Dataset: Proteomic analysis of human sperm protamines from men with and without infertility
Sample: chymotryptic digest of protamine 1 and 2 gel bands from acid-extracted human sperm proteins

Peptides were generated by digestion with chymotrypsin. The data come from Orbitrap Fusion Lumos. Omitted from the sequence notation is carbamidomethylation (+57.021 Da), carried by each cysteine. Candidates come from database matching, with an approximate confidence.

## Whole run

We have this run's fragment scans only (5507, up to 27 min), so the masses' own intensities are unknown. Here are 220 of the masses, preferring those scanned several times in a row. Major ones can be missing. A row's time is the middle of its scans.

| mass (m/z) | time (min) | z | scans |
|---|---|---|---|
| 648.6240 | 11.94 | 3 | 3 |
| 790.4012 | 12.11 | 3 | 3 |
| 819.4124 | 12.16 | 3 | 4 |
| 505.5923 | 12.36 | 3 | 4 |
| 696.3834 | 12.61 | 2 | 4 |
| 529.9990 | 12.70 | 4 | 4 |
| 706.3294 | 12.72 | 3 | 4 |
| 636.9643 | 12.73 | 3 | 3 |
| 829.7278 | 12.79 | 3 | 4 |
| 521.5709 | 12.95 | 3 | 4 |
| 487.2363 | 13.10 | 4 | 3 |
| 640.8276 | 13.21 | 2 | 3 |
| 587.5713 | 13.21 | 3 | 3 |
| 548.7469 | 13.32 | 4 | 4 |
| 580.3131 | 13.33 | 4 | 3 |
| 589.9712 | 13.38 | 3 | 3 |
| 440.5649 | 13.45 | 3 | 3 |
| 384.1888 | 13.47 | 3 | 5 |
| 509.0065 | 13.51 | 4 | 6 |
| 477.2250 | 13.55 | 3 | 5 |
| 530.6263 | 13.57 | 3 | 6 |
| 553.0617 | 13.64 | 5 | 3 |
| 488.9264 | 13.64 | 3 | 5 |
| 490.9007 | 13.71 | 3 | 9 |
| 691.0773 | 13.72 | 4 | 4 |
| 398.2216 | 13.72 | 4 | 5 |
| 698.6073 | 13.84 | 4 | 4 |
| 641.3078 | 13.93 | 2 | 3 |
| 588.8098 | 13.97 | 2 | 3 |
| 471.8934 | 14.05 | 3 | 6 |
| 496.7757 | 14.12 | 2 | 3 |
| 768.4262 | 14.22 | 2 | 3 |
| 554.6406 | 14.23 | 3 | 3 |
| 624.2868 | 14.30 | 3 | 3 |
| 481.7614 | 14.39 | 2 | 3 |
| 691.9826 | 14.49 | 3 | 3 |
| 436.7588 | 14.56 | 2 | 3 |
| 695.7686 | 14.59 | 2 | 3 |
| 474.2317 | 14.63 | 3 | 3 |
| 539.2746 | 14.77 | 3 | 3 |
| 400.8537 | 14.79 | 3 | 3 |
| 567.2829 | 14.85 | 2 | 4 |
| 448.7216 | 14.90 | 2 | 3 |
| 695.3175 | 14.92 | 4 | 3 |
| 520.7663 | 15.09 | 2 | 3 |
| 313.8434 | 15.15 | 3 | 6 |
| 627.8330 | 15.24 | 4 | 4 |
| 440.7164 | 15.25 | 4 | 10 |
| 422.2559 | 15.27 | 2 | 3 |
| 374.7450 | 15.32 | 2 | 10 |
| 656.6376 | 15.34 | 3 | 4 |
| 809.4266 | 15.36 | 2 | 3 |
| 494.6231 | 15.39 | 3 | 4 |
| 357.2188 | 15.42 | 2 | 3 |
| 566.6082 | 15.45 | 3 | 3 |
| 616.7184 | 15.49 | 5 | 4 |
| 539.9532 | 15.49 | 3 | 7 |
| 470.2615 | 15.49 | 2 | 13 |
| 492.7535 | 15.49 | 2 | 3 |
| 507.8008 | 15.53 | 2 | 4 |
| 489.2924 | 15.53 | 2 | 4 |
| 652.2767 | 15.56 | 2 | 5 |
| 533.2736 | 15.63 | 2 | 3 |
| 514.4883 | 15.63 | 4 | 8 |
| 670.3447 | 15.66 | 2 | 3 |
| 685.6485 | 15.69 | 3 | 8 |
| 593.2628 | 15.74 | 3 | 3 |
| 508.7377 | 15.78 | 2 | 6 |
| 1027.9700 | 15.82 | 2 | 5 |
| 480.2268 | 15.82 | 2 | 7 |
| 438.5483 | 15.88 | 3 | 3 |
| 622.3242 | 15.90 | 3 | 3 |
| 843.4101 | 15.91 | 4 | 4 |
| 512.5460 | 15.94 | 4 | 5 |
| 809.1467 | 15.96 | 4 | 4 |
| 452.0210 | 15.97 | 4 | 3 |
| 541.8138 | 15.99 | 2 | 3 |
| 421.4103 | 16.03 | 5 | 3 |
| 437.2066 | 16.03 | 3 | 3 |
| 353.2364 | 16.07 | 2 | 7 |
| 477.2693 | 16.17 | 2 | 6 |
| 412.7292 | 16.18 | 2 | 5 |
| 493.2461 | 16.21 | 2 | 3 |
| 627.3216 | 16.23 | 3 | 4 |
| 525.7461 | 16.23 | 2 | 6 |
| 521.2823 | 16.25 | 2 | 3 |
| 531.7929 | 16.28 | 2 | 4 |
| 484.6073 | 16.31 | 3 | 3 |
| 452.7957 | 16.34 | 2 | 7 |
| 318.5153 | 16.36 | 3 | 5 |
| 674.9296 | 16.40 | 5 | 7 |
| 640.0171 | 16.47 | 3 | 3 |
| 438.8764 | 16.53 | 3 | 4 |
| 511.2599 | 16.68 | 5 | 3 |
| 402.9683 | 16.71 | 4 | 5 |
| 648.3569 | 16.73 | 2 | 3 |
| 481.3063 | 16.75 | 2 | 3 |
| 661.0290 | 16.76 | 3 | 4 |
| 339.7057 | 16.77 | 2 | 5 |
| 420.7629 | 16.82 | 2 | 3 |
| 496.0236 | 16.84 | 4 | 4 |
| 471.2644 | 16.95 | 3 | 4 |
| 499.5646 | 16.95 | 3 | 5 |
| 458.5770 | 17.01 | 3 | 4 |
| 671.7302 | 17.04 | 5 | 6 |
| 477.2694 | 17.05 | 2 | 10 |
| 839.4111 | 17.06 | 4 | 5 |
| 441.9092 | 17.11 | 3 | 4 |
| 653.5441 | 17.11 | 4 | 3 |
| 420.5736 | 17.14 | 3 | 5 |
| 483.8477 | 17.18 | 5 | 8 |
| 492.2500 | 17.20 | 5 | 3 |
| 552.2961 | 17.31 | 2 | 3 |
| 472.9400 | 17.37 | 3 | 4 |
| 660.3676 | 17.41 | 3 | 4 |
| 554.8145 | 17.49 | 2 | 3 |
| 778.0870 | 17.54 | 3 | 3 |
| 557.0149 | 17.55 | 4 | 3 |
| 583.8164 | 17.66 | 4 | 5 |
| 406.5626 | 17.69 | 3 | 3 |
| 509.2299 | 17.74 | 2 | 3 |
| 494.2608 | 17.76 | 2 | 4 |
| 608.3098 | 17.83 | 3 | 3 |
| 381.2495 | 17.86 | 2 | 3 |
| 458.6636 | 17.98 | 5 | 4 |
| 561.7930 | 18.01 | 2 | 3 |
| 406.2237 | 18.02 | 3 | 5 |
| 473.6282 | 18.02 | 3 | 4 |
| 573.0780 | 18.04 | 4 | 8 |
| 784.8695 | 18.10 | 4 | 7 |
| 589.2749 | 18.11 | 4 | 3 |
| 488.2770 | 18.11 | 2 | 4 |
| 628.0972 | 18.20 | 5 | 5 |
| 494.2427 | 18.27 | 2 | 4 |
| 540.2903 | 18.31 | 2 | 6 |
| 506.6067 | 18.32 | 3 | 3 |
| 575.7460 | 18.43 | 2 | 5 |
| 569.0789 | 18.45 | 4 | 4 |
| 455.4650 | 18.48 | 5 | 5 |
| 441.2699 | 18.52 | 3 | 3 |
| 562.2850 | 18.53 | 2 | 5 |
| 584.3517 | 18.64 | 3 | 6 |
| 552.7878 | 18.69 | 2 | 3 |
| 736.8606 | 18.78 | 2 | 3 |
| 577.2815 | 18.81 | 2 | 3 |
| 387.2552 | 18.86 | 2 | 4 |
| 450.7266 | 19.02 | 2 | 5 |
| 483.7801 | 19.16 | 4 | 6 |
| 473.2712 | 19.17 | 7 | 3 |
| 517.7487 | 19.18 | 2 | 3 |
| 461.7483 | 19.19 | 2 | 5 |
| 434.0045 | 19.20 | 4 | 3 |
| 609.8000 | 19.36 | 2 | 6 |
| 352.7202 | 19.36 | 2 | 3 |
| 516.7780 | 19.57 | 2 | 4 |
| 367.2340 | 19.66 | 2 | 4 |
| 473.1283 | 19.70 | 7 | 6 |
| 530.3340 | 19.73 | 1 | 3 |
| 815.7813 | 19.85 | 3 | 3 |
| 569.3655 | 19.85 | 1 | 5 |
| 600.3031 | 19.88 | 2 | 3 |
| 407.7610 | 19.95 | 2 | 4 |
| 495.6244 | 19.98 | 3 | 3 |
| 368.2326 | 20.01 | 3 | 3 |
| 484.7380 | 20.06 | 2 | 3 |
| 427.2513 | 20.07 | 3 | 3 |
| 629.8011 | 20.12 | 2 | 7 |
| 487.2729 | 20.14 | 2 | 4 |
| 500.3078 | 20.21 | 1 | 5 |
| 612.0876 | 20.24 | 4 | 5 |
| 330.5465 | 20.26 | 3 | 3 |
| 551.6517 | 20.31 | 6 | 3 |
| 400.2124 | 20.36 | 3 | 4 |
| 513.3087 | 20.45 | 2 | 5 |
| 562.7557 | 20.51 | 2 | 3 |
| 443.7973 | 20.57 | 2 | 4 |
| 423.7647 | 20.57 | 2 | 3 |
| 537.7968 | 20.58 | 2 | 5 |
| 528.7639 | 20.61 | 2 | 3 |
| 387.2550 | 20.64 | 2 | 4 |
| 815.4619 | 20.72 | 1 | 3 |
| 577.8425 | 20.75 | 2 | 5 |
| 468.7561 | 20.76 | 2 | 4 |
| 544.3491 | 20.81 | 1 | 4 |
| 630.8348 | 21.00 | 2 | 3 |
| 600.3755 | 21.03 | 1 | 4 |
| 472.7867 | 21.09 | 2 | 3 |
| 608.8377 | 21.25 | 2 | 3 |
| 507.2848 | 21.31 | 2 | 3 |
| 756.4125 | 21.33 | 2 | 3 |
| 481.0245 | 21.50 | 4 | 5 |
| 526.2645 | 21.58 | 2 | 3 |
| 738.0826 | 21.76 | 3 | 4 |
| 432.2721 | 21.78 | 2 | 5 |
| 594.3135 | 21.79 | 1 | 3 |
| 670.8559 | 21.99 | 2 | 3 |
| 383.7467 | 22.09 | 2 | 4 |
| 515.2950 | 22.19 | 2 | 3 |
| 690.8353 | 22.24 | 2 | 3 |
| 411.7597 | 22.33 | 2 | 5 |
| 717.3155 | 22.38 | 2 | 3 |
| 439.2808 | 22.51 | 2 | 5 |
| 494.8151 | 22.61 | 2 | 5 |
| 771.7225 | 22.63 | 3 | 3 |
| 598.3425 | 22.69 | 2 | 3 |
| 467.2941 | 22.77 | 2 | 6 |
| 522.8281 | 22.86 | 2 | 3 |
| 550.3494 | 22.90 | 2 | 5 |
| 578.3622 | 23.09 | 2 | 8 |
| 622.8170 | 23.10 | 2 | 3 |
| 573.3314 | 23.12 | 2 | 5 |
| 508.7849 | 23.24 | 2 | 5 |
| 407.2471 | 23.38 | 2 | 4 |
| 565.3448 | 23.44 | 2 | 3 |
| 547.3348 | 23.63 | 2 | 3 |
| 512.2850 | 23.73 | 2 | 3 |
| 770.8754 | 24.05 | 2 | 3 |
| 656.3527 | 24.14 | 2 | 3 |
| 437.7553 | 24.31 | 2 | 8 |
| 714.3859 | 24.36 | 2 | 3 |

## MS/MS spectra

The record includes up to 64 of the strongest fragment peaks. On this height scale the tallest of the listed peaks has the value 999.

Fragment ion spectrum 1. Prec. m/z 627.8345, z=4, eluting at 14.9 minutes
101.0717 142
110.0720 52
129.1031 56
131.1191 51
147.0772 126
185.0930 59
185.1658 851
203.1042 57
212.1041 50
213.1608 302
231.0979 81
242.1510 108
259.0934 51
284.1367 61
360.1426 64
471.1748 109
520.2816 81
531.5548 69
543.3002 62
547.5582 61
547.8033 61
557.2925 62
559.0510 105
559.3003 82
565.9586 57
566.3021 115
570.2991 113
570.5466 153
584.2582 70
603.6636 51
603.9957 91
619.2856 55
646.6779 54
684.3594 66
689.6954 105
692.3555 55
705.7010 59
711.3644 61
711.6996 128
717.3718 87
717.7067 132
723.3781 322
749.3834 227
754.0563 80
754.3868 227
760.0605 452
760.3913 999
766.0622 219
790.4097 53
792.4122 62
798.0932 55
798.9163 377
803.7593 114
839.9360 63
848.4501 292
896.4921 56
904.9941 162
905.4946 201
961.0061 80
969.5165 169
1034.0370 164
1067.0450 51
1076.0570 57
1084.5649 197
Possible peptides:
1) VLQTEELVVNKQQRETKNSHQ (confidence 99%)
Identified fragments: 101.0717 imm. Q, 110.0720 imm. H, 147.0772 y1, 185.1658 a2, 203.1042 int(TE-CO), 213.1608 b2, 231.0979 int(TE), 242.1510 int(LQ), 259.0934 int(EE), 284.1367 y2, 360.1426 int(TEE), 603.6636 y15³⁺, 603.9957 y15³⁺ M+1, 646.6779 y16³⁺, 689.6954 y17³⁺, 692.3555 y11²⁺, 723.3781 y18³⁺, 749.3834 y12²⁺, 766.0622 y19³⁺, 790.4097 y13-NH3²⁺, 798.9163 y13²⁺, 803.7593 y20³⁺, 839.9360 y14-NH3²⁺, 848.4501 y14²⁺, 904.9941 y15²⁺, 905.4946 y15²⁺ M+1, 961.0061 y16-NH3²⁺, 969.5165 y16²⁺, 1034.0370 y17²⁺, 1076.0570 y18-NH3²⁺, 1084.5649 y18²⁺

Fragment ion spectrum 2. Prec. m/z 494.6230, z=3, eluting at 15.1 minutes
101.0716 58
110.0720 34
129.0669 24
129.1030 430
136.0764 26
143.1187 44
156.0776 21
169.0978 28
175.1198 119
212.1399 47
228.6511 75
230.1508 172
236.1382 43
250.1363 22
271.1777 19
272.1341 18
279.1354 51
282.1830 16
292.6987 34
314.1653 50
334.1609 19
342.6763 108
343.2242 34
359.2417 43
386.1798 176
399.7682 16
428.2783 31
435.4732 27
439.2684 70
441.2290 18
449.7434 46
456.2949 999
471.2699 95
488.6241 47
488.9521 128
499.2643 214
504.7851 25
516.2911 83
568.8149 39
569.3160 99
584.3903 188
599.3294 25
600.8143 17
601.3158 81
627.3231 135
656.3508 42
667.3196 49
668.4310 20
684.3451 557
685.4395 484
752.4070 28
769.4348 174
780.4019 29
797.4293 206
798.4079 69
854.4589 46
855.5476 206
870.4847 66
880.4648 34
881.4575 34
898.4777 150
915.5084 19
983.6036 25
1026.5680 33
Possible peptides:
1) RDNIQGITKPAIR (confidence 99%)
Identified fragments: 101.0716 imm. Q, 169.0978 int(PA), 175.1198 y1, 212.1399 int(TK-H2O), 228.6511 y4²⁺, 230.1508 int(TK), 250.1363 b4²⁺, 271.1777 y2-NH3, 272.1341 b2, 282.1830 int(PAI), 292.6987 y5²⁺, 314.1653 b5²⁺, 334.1609 b6-NH3²⁺, 342.6763 b6²⁺, 343.2242 y6²⁺, 359.2417 y3, 386.1798 b3, 399.7682 y7²⁺, 428.2783 y8²⁺, 439.2684 y4-NH3, 441.2290 b8-NH3²⁺, 449.7434 b8²⁺, 456.2949 y4, 471.2699 a4, 488.6241 p-H2O³⁺, 488.9521 p-NH3³⁺, 499.2643 b4, 504.7851 b9-H2O²⁺, 584.3903 y5, 599.3294 a5, 627.3231 b5, 656.3508 a6, 667.3196 b6-NH3, 684.3451 b6, 685.4395 y6, 769.4348 a7, 780.4019 b7-NH3, 797.4293 b7, 855.5476 y8, 870.4847 a8, 880.4648 b8-H2O, 881.4575 b8-NH3, 898.4777 b8, 983.6036 y9, 1026.5680 b9

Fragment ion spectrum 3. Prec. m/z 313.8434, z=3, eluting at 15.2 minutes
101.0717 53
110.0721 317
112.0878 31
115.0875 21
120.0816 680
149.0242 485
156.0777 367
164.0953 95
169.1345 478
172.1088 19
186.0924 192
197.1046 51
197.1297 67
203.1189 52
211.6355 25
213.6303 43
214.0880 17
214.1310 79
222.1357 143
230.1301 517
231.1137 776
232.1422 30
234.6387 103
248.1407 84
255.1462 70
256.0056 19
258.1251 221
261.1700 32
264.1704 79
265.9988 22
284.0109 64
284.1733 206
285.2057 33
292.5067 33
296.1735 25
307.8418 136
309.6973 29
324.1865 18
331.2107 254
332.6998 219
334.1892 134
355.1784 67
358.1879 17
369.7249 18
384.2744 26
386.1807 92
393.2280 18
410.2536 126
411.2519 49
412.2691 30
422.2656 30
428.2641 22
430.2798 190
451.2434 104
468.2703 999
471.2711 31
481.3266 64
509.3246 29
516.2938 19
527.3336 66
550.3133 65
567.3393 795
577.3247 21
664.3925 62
Possible peptides:
1) QFPVGRVH (confidence 99%)
Identified fragments: 101.0717 a1, 110.0721 imm. H, 112.0878 imm. R-NH3, 120.0816 imm. F, 156.0777 y1, 169.1345 int(PV-CO), 197.1297 int(PV), 214.1310 int(GR), 222.1357 y6³⁺, 234.6387 y4²⁺, 248.1407 a2, 255.1462 y2, 258.1251 b2-H2O, 284.1733 y5²⁺, 307.8418 p-H2O³⁺, 324.1865 y6-NH3²⁺, 332.6998 y6²⁺, 334.1892 b6-H2O²⁺, 355.1784 b3-H2O, 410.2536 int(PVGR), 411.2519 y3, 412.2691 int(VGRV), 451.2434 y4-NH3, 468.2703 y4, 509.3246 int(PVGRV), 550.3133 y5-NH3, 567.3393 y5, 664.3925 y6

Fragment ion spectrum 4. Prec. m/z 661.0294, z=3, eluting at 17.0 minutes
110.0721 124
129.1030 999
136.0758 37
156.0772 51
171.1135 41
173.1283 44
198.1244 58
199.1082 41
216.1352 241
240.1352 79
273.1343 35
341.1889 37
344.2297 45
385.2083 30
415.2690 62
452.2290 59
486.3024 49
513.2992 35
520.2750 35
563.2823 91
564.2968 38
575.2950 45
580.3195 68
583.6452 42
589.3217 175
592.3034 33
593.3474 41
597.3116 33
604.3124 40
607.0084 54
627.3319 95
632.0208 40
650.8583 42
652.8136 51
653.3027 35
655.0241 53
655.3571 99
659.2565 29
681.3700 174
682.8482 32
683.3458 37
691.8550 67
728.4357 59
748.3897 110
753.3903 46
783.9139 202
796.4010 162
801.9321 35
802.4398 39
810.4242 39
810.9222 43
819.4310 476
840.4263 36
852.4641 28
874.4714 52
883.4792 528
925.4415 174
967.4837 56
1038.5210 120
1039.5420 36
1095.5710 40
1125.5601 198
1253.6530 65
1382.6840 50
Possible peptides:
1) SKKAALEKSLEDTKNRY (confidence 99%)
Identified fragments: 136.0758 imm. Y, 198.1244 b2-H2O, 199.1082 b2-NH3, 216.1352 b2, 341.1889 y5²⁺, 344.2297 b3, 385.2083 int(AALE), 415.2690 b4, 452.2290 y3, 486.3024 b5, 563.2823 y9²⁺, 580.3195 y4, 589.3217 y15³⁺, 593.3474 b11²⁺, 627.3319 y10²⁺, 632.0208 y16³⁺, 650.8583 b12²⁺, 655.0241 p-H2O³⁺, 655.3571 p-NH3³⁺, 681.3700 y5, 682.8482 y11-H2O²⁺, 683.3458 y11-NH3²⁺, 691.8550 y11²⁺, 728.4357 b7, 748.3897 y12²⁺, 783.9139 y13²⁺, 796.4010 y6, 810.4242 y14-H2O²⁺, 810.9222 y14-NH3²⁺, 819.4310 y14²⁺, 874.4714 y15-H2O²⁺, 883.4792 y15²⁺, 925.4415 y7, 1038.5210 y8, 1125.5601 y9, 1253.6530 y10, 1382.6840 y11

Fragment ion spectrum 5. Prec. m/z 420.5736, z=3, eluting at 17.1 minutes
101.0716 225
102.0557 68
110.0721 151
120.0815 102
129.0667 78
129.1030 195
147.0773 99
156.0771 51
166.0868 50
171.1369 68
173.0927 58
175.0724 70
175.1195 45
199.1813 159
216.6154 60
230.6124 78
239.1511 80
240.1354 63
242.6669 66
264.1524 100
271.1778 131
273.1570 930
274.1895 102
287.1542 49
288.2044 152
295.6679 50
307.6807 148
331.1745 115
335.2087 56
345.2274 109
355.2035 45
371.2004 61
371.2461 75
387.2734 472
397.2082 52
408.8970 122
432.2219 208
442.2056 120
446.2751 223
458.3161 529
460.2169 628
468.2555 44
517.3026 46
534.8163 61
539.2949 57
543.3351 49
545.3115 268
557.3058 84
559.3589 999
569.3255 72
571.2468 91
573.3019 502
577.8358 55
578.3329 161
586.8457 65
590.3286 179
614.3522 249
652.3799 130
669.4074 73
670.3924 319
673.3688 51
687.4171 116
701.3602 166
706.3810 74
Possible peptides:
1) SSREIQTAVRL (confidence 99%)
Identified fragments: 101.0716 imm. Q, 102.0557 imm. E, 147.0773 a2, 173.0927 int(TA), 175.0724 b2, 230.6124 b4²⁺, 271.1778 y2-NH3, 287.1542 b5²⁺, 288.2044 y2, 331.1745 b3, 335.2087 y6-H2O²⁺, 387.2734 y3, 432.2219 a4, 442.2056 b4-H2O, 460.2169 b4, 534.8163 y9-NH3²⁺, 559.3589 y5, 573.3019 b5, 577.8358 y10-H2O²⁺, 578.3329 y10-NH3²⁺, 586.8457 y10²⁺, 669.4074 y6-H2O, 670.3924 y6-NH3, 673.3688 a6, 687.4171 y6, 701.3602 b6

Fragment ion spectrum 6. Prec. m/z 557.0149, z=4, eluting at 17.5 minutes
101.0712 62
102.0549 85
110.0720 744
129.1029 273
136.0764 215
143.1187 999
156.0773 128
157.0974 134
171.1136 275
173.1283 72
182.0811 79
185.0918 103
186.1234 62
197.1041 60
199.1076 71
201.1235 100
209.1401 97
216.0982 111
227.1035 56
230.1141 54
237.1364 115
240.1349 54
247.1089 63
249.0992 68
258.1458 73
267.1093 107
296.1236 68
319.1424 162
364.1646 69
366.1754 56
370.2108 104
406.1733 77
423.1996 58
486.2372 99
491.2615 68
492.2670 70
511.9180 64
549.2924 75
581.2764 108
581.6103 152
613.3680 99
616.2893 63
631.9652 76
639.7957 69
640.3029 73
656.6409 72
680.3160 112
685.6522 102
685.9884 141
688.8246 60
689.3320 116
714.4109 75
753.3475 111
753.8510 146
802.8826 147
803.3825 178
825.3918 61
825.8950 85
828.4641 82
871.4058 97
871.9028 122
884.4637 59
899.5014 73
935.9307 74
Possible peptides:
1) GLSPEHVEVYERTHGQSHY (confidence 99%)
Identified fragments: 101.0712 imm. Q, 102.0549 imm. E, 110.0720 imm. H, 136.0764 imm. Y, 143.1187 a2, 157.0974 int(SP-CO), 171.1136 b2, 173.1283 int(LS-CO), 182.0811 y1, 185.0918 int(SP), 199.1076 int(PE-CO), 201.1235 int(LS), 209.1401 int(HV-CO), 216.0982 int(QS), 227.1035 int(PE), 237.1364 int(HV), 240.1349 b3-H2O, 249.0992 int(EH-H2O), 258.1458 b3, 267.1093 int(EH), 319.1424 y2, 364.1646 int(PEH), 406.1733 y3, 581.2764 y14³⁺, 581.6103 y14³⁺ M+1, 656.6409 y16³⁺, 680.3160 y11-NH3²⁺, 685.6522 y17³⁺, 685.9884 y17³⁺ M+1, 688.8246 y11²⁺, 753.3475 y12²⁺, 753.8510 y12²⁺ M+1, 802.8826 y13²⁺, 803.3825 y13²⁺ M+1, 871.4058 y14²⁺, 871.9028 y14²⁺ M+1, 935.9307 y15²⁺

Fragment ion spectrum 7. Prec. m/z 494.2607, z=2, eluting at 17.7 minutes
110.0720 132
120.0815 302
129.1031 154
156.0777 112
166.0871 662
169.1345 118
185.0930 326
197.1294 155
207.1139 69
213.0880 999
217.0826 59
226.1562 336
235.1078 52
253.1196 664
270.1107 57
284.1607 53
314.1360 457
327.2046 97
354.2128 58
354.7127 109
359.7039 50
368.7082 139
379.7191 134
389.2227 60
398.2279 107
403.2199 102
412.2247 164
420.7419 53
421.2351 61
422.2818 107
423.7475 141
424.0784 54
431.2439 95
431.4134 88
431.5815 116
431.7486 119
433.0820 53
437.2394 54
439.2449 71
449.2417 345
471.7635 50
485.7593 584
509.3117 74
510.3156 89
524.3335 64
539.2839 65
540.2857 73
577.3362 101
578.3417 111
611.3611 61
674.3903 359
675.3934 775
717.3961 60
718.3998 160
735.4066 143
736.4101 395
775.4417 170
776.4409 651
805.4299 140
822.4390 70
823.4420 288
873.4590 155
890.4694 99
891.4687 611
Possible peptides:
1) PDTPKPVSF (confidence 99%)
Identified fragments: 120.0815 imm. F, 166.0871 y1, 185.0930 a2, 213.0880 b2, 235.1078 y2-H2O, 253.1196 y2, 284.1607 int(PVS), 314.1360 b3, 327.2046 int(TPK), 449.2417 y4, 509.3117 int(PKPVS), 539.2839 b5, 577.3362 y5, 674.3903 y6, 717.3961 b7-H2O, 735.4066 b7, 775.4417 y7, 822.4390 b8, 890.4694 y8

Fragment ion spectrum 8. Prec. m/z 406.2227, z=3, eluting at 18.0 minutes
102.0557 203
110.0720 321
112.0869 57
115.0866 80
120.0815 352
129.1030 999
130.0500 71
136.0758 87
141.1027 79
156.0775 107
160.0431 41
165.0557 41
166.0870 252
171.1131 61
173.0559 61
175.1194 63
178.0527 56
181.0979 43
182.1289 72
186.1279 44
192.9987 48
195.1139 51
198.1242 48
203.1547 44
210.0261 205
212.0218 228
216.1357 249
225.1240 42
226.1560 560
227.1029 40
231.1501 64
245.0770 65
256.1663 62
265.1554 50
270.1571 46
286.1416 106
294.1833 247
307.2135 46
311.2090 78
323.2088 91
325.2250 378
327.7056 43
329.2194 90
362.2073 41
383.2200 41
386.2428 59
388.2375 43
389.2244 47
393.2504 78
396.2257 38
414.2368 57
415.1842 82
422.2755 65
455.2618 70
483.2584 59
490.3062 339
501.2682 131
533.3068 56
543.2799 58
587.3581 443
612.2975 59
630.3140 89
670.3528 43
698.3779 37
Possible peptides:
1) SKIGDEPPKVF (confidence 99%)
Identified fragments: 102.0557 imm. E, 120.0815 imm. F, 166.0870 y1, 198.1242 b2-H2O, 216.1357 b2, 265.1554 y2, 286.1416 int(IGD), 294.1833 y5²⁺, 311.2090 b3-H2O, 323.2088 int(PPK), 325.2250 int(PKV), 329.2194 b3, 386.2428 b4, 393.2504 y3, 414.2368 int(KIGD), 415.1842 int(IGDE), 422.2755 int(PPKV), 483.2584 b5-H2O, 490.3062 y4, 501.2682 b5, 587.3581 y5, 612.2975 b6-H2O, 630.3140 b6

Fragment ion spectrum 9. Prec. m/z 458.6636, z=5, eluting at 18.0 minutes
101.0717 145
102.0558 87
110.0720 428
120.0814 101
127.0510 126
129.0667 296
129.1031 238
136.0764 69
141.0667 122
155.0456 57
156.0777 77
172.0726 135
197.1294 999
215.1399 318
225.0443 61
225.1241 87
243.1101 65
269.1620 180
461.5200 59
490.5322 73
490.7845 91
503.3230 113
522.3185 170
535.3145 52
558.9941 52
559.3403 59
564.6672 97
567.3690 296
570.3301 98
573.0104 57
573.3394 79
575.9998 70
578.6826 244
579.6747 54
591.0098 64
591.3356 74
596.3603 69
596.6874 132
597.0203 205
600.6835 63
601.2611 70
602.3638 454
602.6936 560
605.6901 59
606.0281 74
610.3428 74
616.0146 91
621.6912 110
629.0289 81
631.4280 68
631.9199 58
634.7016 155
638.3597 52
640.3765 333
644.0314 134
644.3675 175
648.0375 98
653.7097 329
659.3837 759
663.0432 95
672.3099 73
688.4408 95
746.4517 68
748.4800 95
Possible peptides:
1) ELAGNASRDNKKTRIIPRHL (confidence 99%)
Identified fragments: 102.0558 a1, 110.0720 imm. H, 215.1399 a2, 225.1241 b2-H2O, 243.1101 int(AGN), 269.1620 y2, 503.3230 y8²⁺, 522.3185 y4, 567.3690 y9²⁺, 578.6826 y14³⁺, 602.3638 y15³⁺, 602.6936 y15³⁺ M+1, 640.3765 y16³⁺, 659.3837 y17³⁺, 688.4408 y11²⁺, 748.4800 y6

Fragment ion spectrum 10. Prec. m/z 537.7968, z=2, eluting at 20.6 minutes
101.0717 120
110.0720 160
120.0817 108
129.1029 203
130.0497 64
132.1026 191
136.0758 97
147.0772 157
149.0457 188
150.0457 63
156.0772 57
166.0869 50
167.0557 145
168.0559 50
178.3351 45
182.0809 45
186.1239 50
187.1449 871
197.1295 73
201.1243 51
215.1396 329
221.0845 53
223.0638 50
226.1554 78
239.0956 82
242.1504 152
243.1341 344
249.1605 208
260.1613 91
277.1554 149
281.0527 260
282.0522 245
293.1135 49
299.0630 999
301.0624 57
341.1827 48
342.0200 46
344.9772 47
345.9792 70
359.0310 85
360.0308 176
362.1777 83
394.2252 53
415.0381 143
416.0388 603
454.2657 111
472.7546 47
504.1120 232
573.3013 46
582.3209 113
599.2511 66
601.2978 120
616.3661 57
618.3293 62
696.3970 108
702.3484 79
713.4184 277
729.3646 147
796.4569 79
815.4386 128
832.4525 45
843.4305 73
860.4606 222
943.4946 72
Possible peptides:
1) TIM(ox)PKDIQL (confidence 99%)
Identified fragments: 101.0717 imm. Q, 132.1026 y1, 187.1449 a2, 197.1295 b2-H2O, 215.1396 b2, 242.1504 y2-H2O, 243.1341 y2-NH3, 260.1613 y2, 341.1827 int(PKD), 362.1777 b3, 454.2657 int(PKDI), 616.3661 y5, 696.3970 y6-NH3, 702.3484 b6, 713.4184 y6, 796.4569 y7-CH4SO, 815.4386 b7, 843.4305 y7-NH3, 860.4606 y7, 943.4946 b8

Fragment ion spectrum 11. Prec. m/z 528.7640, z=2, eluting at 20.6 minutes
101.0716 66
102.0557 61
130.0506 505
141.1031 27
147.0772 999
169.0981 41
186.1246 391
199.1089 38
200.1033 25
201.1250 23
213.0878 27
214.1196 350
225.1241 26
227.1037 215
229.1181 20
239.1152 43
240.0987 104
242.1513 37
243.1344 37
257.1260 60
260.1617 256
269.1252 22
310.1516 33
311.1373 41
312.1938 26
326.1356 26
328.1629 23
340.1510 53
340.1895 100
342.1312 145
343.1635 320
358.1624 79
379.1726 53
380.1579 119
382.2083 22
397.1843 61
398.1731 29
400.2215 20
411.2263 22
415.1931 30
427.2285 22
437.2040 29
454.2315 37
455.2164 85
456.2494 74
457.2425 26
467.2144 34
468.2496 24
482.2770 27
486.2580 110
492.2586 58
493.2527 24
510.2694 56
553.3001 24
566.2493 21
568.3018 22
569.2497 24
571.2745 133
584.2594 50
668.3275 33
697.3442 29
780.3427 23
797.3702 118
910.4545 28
Possible peptides:
1) NVELDPEIQ (confidence 50%)
2) NVEIDPEIQ (confidence 50%)
Identified fragments, assuming the first: 101.0716 imm. Q, 102.0557 imm. E, 130.0506 y1-NH3, 147.0772 y1, 186.1246 a2, 199.1089 int(PE-CO), 201.1250 int(VE-CO), 213.0878 int(DP), 214.1196 b2, 227.1037 int(PE), 229.1181 int(VE), 242.1513 y2-H2O, 243.1344 y2-NH3, 260.1617 y2, 326.1356 b3-NH3, 340.1510 int(ELD-H2O), 340.1895 int(PEI), 342.1312 int(DPE), 343.1635 b3, 358.1624 int(ELD), 455.2164 int(ELDP), 456.2494 b4, 468.2496 y4-H2O, 486.2580 y4, 571.2745 b5, 584.2594 y5-NH3, 668.3275 b6, 697.3442 y6-NH3, 780.3427 b7-NH3, 797.3702 b7, 910.4545 b8

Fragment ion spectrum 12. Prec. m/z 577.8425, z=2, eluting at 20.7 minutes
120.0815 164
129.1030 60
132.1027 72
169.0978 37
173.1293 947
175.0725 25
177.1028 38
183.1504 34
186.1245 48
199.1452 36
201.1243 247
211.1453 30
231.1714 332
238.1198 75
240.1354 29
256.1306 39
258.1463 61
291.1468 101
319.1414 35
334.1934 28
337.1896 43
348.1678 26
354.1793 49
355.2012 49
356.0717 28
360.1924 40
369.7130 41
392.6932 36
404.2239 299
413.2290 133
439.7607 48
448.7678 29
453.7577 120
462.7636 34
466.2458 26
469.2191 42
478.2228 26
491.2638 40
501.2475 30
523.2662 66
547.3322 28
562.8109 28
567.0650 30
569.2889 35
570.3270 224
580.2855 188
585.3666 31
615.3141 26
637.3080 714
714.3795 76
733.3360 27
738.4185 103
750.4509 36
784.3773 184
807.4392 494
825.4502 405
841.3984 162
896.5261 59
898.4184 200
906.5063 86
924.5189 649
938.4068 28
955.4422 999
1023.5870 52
Possible peptides:
1) SSGKPIPASVVL (confidence 99%)
Identified fragments: 132.1027 y1, 175.0725 b2, 231.1714 y2, 238.1198 int(PAS-H2O), 240.1354 int(ASV-H2O), 256.1306 int(PAS), 258.1463 int(ASV), 334.1934 b7²⁺, 355.2012 int(PASV), 360.1924 b4, 369.7130 b8²⁺, 404.2239 b9-H2O²⁺, 413.2290 b9²⁺, 453.7577 b10-H2O²⁺, 462.7636 b10²⁺, 570.3270 b6, 585.3666 y6, 738.4185 b8, 807.4392 b9-H2O, 825.4502 b9, 896.5261 a10, 906.5063 b10-H2O, 924.5189 b10, 1023.5870 b11

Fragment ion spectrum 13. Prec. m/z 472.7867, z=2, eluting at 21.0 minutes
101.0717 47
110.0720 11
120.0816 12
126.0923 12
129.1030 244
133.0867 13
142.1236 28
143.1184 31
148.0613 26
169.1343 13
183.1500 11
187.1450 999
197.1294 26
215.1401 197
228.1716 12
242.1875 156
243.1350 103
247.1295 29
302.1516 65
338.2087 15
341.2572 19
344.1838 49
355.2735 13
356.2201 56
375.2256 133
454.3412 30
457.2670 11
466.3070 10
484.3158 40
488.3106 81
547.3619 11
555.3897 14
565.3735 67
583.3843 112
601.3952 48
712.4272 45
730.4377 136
Possible peptides:
1) TIEILKVE (confidence 99%)
Identified fragments: 148.0613 y1, 187.1450 a2, 197.1294 b2-H2O, 215.1401 b2, 228.1716 int(KV), 242.1875 int(LK), 243.1350 int(IE), 247.1295 y2, 338.2087 int(IEI-H2O), 341.2572 int(LKV), 344.1838 b3, 355.2735 int(ILK), 356.2201 int(IEI), 375.2256 y3, 454.3412 int(ILKV), 457.2670 b4, 484.3158 int(EILK), 488.3106 y4, 583.3843 y5-H2O, 601.3952 y5, 712.4272 y6-H2O, 730.4377 y6

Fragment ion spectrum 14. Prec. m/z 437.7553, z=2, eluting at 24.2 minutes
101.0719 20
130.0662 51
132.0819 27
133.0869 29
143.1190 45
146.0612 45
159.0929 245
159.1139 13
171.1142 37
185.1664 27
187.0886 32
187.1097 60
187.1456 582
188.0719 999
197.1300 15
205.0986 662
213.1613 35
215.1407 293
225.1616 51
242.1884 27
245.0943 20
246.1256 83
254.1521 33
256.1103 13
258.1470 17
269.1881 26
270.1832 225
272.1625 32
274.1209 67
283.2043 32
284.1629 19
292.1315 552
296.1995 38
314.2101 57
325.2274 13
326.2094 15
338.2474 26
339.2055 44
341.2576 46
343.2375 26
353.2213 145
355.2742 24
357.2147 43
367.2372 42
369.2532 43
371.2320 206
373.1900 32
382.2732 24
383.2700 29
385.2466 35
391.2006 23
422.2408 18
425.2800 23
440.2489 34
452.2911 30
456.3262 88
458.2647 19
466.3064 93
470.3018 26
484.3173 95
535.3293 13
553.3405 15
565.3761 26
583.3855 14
Possible peptides:
1) TLVGIVSW (confidence 99%)
Identified fragments: 143.1190 int(GI-CO), 159.0929 imm. W, 159.1139 int(VS-CO), 171.1142 int(GI), 185.1664 int(LV-CO), 187.0886 y1-H2O, 187.1097 int(VS), 187.1456 a2, 197.1300 b2-H2O, 205.0986 y1, 213.1613 int(LV), 215.1407 b2, 270.1832 int(LVG), 274.1209 y2-H2O, 292.1315 y2, 296.1995 b3-H2O, 314.2101 b3, 343.2375 a4, 353.2213 b4-H2O, 357.2147 int(GIVS), 369.2532 int(VGIV), 371.2320 b4, 373.1900 y3-H2O, 383.2700 int(LVGI), 391.2006 y3, 466.3064 b5-H2O, 484.3173 b5, 565.3761 b6-H2O, 583.3855 b6

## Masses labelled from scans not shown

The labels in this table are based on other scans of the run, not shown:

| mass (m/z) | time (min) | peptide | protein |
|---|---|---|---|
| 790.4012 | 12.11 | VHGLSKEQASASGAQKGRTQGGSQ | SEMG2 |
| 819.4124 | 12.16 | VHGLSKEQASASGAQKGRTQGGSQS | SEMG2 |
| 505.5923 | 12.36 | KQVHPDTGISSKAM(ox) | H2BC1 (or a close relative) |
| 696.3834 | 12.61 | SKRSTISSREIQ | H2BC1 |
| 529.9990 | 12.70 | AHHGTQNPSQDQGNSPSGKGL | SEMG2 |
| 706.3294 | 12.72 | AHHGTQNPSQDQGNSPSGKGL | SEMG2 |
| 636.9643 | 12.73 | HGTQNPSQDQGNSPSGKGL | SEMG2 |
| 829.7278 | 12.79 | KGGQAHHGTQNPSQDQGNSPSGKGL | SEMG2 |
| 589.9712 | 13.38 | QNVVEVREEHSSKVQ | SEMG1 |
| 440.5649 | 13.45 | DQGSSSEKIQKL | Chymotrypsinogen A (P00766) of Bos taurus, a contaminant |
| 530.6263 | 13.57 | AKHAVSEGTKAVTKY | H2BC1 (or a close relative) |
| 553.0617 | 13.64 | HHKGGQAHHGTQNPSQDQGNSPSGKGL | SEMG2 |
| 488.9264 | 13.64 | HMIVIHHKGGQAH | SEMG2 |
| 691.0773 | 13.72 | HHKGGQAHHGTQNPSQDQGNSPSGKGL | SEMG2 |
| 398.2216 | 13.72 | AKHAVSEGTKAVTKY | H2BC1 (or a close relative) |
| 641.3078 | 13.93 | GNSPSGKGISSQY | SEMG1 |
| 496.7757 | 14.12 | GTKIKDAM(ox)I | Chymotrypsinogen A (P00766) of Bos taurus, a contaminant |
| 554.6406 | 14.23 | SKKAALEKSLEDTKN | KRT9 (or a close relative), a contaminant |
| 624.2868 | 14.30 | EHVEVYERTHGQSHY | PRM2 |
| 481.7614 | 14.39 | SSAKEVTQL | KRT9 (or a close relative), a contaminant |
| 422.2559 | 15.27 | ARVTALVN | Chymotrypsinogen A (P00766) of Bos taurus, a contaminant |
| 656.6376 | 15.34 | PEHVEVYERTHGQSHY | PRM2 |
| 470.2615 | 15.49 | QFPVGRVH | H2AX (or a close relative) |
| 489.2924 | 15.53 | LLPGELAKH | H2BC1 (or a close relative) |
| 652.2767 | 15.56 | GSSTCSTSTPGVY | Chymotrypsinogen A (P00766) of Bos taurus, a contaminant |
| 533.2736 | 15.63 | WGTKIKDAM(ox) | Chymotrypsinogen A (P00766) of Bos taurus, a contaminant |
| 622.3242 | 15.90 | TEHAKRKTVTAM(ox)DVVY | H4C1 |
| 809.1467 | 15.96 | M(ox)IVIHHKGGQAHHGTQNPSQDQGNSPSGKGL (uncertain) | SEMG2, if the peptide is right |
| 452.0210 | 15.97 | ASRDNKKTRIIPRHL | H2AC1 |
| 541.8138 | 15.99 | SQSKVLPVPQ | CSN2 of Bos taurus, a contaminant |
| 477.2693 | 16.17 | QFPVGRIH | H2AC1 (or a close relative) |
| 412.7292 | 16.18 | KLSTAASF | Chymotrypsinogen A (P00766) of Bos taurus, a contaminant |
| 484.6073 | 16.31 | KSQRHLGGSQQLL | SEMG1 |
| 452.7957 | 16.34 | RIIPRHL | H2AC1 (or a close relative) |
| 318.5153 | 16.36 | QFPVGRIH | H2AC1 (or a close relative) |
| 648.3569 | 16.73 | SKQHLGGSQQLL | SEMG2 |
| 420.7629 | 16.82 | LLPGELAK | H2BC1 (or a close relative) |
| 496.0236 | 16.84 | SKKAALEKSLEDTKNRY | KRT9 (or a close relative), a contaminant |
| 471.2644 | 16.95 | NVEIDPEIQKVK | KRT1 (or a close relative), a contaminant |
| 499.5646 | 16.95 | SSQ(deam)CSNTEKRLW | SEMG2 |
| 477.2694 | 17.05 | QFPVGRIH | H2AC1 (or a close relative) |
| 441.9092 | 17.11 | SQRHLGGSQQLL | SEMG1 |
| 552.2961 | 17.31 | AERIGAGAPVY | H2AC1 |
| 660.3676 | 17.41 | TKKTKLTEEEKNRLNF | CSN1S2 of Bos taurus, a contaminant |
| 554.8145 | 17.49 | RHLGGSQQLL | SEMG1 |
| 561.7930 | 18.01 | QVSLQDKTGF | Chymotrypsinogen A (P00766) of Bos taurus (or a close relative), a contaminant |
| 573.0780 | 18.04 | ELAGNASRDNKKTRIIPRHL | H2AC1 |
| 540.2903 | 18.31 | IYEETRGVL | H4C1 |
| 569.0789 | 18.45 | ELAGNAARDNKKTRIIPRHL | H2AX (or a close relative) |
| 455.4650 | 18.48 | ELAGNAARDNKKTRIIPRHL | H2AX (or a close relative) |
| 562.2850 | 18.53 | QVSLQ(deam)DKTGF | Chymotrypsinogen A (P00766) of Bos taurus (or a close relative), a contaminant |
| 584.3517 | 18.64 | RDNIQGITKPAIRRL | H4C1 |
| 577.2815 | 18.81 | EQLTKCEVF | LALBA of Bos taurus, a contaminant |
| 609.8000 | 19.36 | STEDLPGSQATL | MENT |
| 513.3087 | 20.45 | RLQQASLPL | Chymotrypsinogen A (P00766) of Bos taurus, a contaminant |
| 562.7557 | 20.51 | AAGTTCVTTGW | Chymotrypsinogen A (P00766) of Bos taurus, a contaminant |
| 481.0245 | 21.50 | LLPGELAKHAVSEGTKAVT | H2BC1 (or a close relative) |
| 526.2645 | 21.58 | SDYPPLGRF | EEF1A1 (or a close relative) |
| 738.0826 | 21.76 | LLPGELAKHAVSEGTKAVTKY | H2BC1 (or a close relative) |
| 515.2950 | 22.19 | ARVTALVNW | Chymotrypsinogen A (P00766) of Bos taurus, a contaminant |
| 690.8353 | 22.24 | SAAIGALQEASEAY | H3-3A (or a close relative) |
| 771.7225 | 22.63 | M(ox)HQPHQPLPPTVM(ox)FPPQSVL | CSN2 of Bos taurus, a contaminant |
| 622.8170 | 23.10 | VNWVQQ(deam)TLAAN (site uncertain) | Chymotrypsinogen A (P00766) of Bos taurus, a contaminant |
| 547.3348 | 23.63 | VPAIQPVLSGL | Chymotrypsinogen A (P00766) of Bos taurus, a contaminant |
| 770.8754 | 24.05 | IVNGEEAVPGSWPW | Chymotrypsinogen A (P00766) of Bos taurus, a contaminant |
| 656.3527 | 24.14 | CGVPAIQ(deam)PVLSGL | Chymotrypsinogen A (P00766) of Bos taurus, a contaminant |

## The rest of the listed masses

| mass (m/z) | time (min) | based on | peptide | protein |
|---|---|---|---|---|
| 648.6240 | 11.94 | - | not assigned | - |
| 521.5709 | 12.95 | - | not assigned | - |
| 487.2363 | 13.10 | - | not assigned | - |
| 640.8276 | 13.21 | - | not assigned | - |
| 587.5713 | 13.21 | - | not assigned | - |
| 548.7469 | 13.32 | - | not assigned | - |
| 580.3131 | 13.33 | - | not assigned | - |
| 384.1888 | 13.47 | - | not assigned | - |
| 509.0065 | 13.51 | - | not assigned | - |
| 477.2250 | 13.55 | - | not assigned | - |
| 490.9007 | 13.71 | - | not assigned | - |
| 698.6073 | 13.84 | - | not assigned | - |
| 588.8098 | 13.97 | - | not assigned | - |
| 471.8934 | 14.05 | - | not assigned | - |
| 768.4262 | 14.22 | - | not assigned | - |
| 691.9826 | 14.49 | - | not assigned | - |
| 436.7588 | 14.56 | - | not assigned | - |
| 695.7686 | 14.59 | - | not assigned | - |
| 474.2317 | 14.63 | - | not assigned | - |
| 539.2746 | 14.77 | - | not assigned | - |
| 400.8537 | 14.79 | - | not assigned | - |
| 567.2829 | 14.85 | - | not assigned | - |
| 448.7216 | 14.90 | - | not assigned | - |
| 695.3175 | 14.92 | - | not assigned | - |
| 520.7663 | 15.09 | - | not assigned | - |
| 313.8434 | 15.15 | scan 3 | QFPVGRVH | H2AX (or a close relative) |
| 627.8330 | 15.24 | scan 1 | VLQTEELVVNKQQRETKNSHQ | SEMG2 |
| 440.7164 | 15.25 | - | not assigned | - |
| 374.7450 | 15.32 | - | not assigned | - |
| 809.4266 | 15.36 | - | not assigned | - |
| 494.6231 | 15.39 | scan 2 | RDNIQGITKPAIR | H4C1 |
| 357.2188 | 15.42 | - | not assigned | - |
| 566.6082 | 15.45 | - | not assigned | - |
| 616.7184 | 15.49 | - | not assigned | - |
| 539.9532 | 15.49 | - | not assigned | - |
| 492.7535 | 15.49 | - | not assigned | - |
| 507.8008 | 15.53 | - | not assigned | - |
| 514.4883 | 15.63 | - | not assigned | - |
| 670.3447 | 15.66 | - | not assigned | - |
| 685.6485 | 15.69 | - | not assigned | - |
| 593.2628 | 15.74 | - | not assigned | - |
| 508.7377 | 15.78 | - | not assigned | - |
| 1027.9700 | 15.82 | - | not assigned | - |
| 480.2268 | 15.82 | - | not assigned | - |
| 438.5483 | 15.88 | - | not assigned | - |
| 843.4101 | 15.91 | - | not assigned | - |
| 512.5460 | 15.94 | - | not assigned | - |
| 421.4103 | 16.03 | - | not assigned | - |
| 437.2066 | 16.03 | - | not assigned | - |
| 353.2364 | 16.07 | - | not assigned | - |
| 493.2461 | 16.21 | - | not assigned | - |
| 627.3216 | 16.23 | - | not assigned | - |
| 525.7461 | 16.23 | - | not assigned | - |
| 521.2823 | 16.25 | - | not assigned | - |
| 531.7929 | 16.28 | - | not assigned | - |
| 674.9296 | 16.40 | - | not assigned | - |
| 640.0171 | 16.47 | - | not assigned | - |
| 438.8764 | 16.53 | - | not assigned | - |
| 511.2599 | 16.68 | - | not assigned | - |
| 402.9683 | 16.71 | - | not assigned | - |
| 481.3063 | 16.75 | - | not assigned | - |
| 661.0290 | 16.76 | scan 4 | SKKAALEKSLEDTKNRY | KRT9 (or a close relative), a contaminant |
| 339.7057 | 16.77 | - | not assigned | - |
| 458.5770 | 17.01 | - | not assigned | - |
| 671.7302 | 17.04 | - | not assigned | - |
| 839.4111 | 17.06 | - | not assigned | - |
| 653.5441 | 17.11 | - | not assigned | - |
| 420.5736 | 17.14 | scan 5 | SSREIQTAVRL | H2BC1 |
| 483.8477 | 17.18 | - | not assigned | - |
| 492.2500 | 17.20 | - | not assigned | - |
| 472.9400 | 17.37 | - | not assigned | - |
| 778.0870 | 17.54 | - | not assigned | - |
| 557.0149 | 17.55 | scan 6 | GLSPEHVEVYERTHGQSHY | PRM2 |
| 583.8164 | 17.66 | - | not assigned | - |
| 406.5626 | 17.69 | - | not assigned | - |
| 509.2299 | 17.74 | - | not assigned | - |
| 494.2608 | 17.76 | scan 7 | PDTPKPVSF | CAMP |
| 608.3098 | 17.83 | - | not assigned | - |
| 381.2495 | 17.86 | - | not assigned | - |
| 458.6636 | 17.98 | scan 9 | ELAGNASRDNKKTRIIPRHL | H2AC1 |
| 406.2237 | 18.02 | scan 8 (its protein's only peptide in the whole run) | SKIGDEPPKVF | MLF1 (rests on one peptide) |
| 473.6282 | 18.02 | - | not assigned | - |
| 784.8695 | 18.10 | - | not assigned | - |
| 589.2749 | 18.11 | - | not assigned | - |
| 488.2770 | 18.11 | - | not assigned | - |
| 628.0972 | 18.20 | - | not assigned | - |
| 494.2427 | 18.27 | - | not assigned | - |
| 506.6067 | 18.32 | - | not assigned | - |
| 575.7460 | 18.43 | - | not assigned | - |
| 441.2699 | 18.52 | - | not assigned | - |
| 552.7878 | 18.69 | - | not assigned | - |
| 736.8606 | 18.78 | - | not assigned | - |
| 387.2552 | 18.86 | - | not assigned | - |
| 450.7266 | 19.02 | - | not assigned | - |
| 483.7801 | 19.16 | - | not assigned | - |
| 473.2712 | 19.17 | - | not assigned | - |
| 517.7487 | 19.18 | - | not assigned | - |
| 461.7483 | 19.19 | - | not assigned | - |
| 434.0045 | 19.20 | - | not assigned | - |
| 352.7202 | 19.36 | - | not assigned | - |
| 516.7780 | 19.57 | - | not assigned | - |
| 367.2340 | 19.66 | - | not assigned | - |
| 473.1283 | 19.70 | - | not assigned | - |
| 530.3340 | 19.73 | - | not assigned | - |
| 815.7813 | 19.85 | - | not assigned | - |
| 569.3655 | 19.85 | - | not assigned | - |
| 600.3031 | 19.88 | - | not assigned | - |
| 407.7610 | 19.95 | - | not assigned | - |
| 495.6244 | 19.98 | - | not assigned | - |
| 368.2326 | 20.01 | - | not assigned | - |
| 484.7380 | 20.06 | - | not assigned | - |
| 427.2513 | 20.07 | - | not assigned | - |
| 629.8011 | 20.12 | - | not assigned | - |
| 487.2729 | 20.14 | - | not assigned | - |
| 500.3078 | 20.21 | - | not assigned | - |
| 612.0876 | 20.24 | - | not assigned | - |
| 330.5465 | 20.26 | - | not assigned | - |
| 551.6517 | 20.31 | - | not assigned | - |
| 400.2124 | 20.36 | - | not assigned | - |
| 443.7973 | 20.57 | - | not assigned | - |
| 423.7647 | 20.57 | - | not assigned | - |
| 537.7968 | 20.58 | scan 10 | TIM(ox)PKDIQL | H3-3A (or a close relative) |
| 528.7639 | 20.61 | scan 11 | NVELDPEIQ (I or L uncertain) | KRT1 (or a close relative), a contaminant |
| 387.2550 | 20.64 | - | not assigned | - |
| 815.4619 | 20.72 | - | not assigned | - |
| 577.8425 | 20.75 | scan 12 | SSGKPIPASVVL | AKAP4 |
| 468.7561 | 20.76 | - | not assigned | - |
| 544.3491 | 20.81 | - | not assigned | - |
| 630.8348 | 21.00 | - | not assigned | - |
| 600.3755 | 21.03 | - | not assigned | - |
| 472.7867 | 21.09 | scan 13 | TIEILKVE | PIP |
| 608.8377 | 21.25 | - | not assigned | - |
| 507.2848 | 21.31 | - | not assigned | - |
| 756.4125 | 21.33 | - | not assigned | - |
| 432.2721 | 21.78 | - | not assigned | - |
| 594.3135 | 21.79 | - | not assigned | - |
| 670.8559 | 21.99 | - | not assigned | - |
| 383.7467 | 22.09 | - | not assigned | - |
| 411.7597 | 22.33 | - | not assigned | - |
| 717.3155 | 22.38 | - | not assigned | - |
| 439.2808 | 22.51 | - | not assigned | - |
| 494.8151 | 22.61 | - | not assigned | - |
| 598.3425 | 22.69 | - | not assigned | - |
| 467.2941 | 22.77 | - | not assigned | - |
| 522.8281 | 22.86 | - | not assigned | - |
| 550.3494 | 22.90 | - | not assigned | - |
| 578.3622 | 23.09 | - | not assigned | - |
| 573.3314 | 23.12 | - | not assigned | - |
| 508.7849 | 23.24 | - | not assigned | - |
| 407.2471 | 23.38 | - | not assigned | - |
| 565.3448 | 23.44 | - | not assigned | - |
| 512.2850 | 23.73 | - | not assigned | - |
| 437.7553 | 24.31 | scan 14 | TLVGIVSW | Chymotrypsinogen A (P00766) of Bos taurus (or a close relative), a contaminant |
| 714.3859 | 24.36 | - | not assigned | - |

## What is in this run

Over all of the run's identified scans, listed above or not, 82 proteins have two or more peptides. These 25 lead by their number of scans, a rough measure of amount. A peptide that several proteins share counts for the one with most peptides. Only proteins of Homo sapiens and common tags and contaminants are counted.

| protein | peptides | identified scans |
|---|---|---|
| Semenogelin-2 (SEMG2, Q02383) | 53 | 177 |
| Semenogelin-1 (SEMG1, P04279) | 67 | 171 |
| Chymotrypsinogen A (P00766, Bos taurus), a common contaminant | 76 | 153 |
| Histone H2B type 1-A (H2BC1, Q96A08) | 50 | 143 |
| Keratin, type II cytoskeletal 1 (KRT1, P04264), a common contaminant | 77 | 111 |
| Protamine-2 (PRM2, P04554) | 25 | 105 |
| Keratin, type I cytoskeletal 9 (KRT9, P35527), a common contaminant | 48 | 78 |
| Histone H2A type 1-A (H2AC1, Q96QV6) | 25 | 71 |
| Histone H4 (H4C1, P62805) | 15 | 43 |
| Alpha-S2-casein (CSN1S2, P02663, Bos taurus), a common contaminant | 24 | 34 |
| A-kinase anchor protein 4 (AKAP4, Q5JQC9) | 21 | 32 |
| Beta-lactoglobulin (LGB, P02754, Bos taurus), a common contaminant | 18 | 30 |
| Histone H3.3 (H3-3A, P84243) (or a close relative) | 17 | 28 |
| Histone H2AX (H2AX, P16104) (or a close relative) | 5 | 28 |
| Kappa-casein (CSN3, P02668, Bos taurus), a common contaminant | 12 | 23 |
| Beta-casein (CSN2, P02666, Bos taurus), a common contaminant | 14 | 20 |
| Alpha-S1-casein (CSN1S1, P02662, Bos taurus), a common contaminant | 13 | 15 |
| Cathelicidin antimicrobial peptide (CAMP, P49913) | 8 | 15 |
| Keratin, type I cytoskeletal 10 (KRT10, P13645), a common contaminant | 13 | 14 |
| Phospholipid hydroperoxide glutathione peroxidase GPX4 (GPX4, P36969) | 5 | 12 |
| Keratin, type II cytoskeletal 2 epidermal (KRT2, P35908), a common contaminant | 10 | 11 |
| Histone H1t (H1-6, P22492) | 6 | 11 |
| Cytochrome c (CYCS, P99999) | 5 | 11 |
| Calcium-binding tyrosine phosphorylation-regulated protein (CABYR, O75952) | 8 | 10 |
| Acrosomal protein SP-10 (ACRV1, P26436) | 6 | 10 |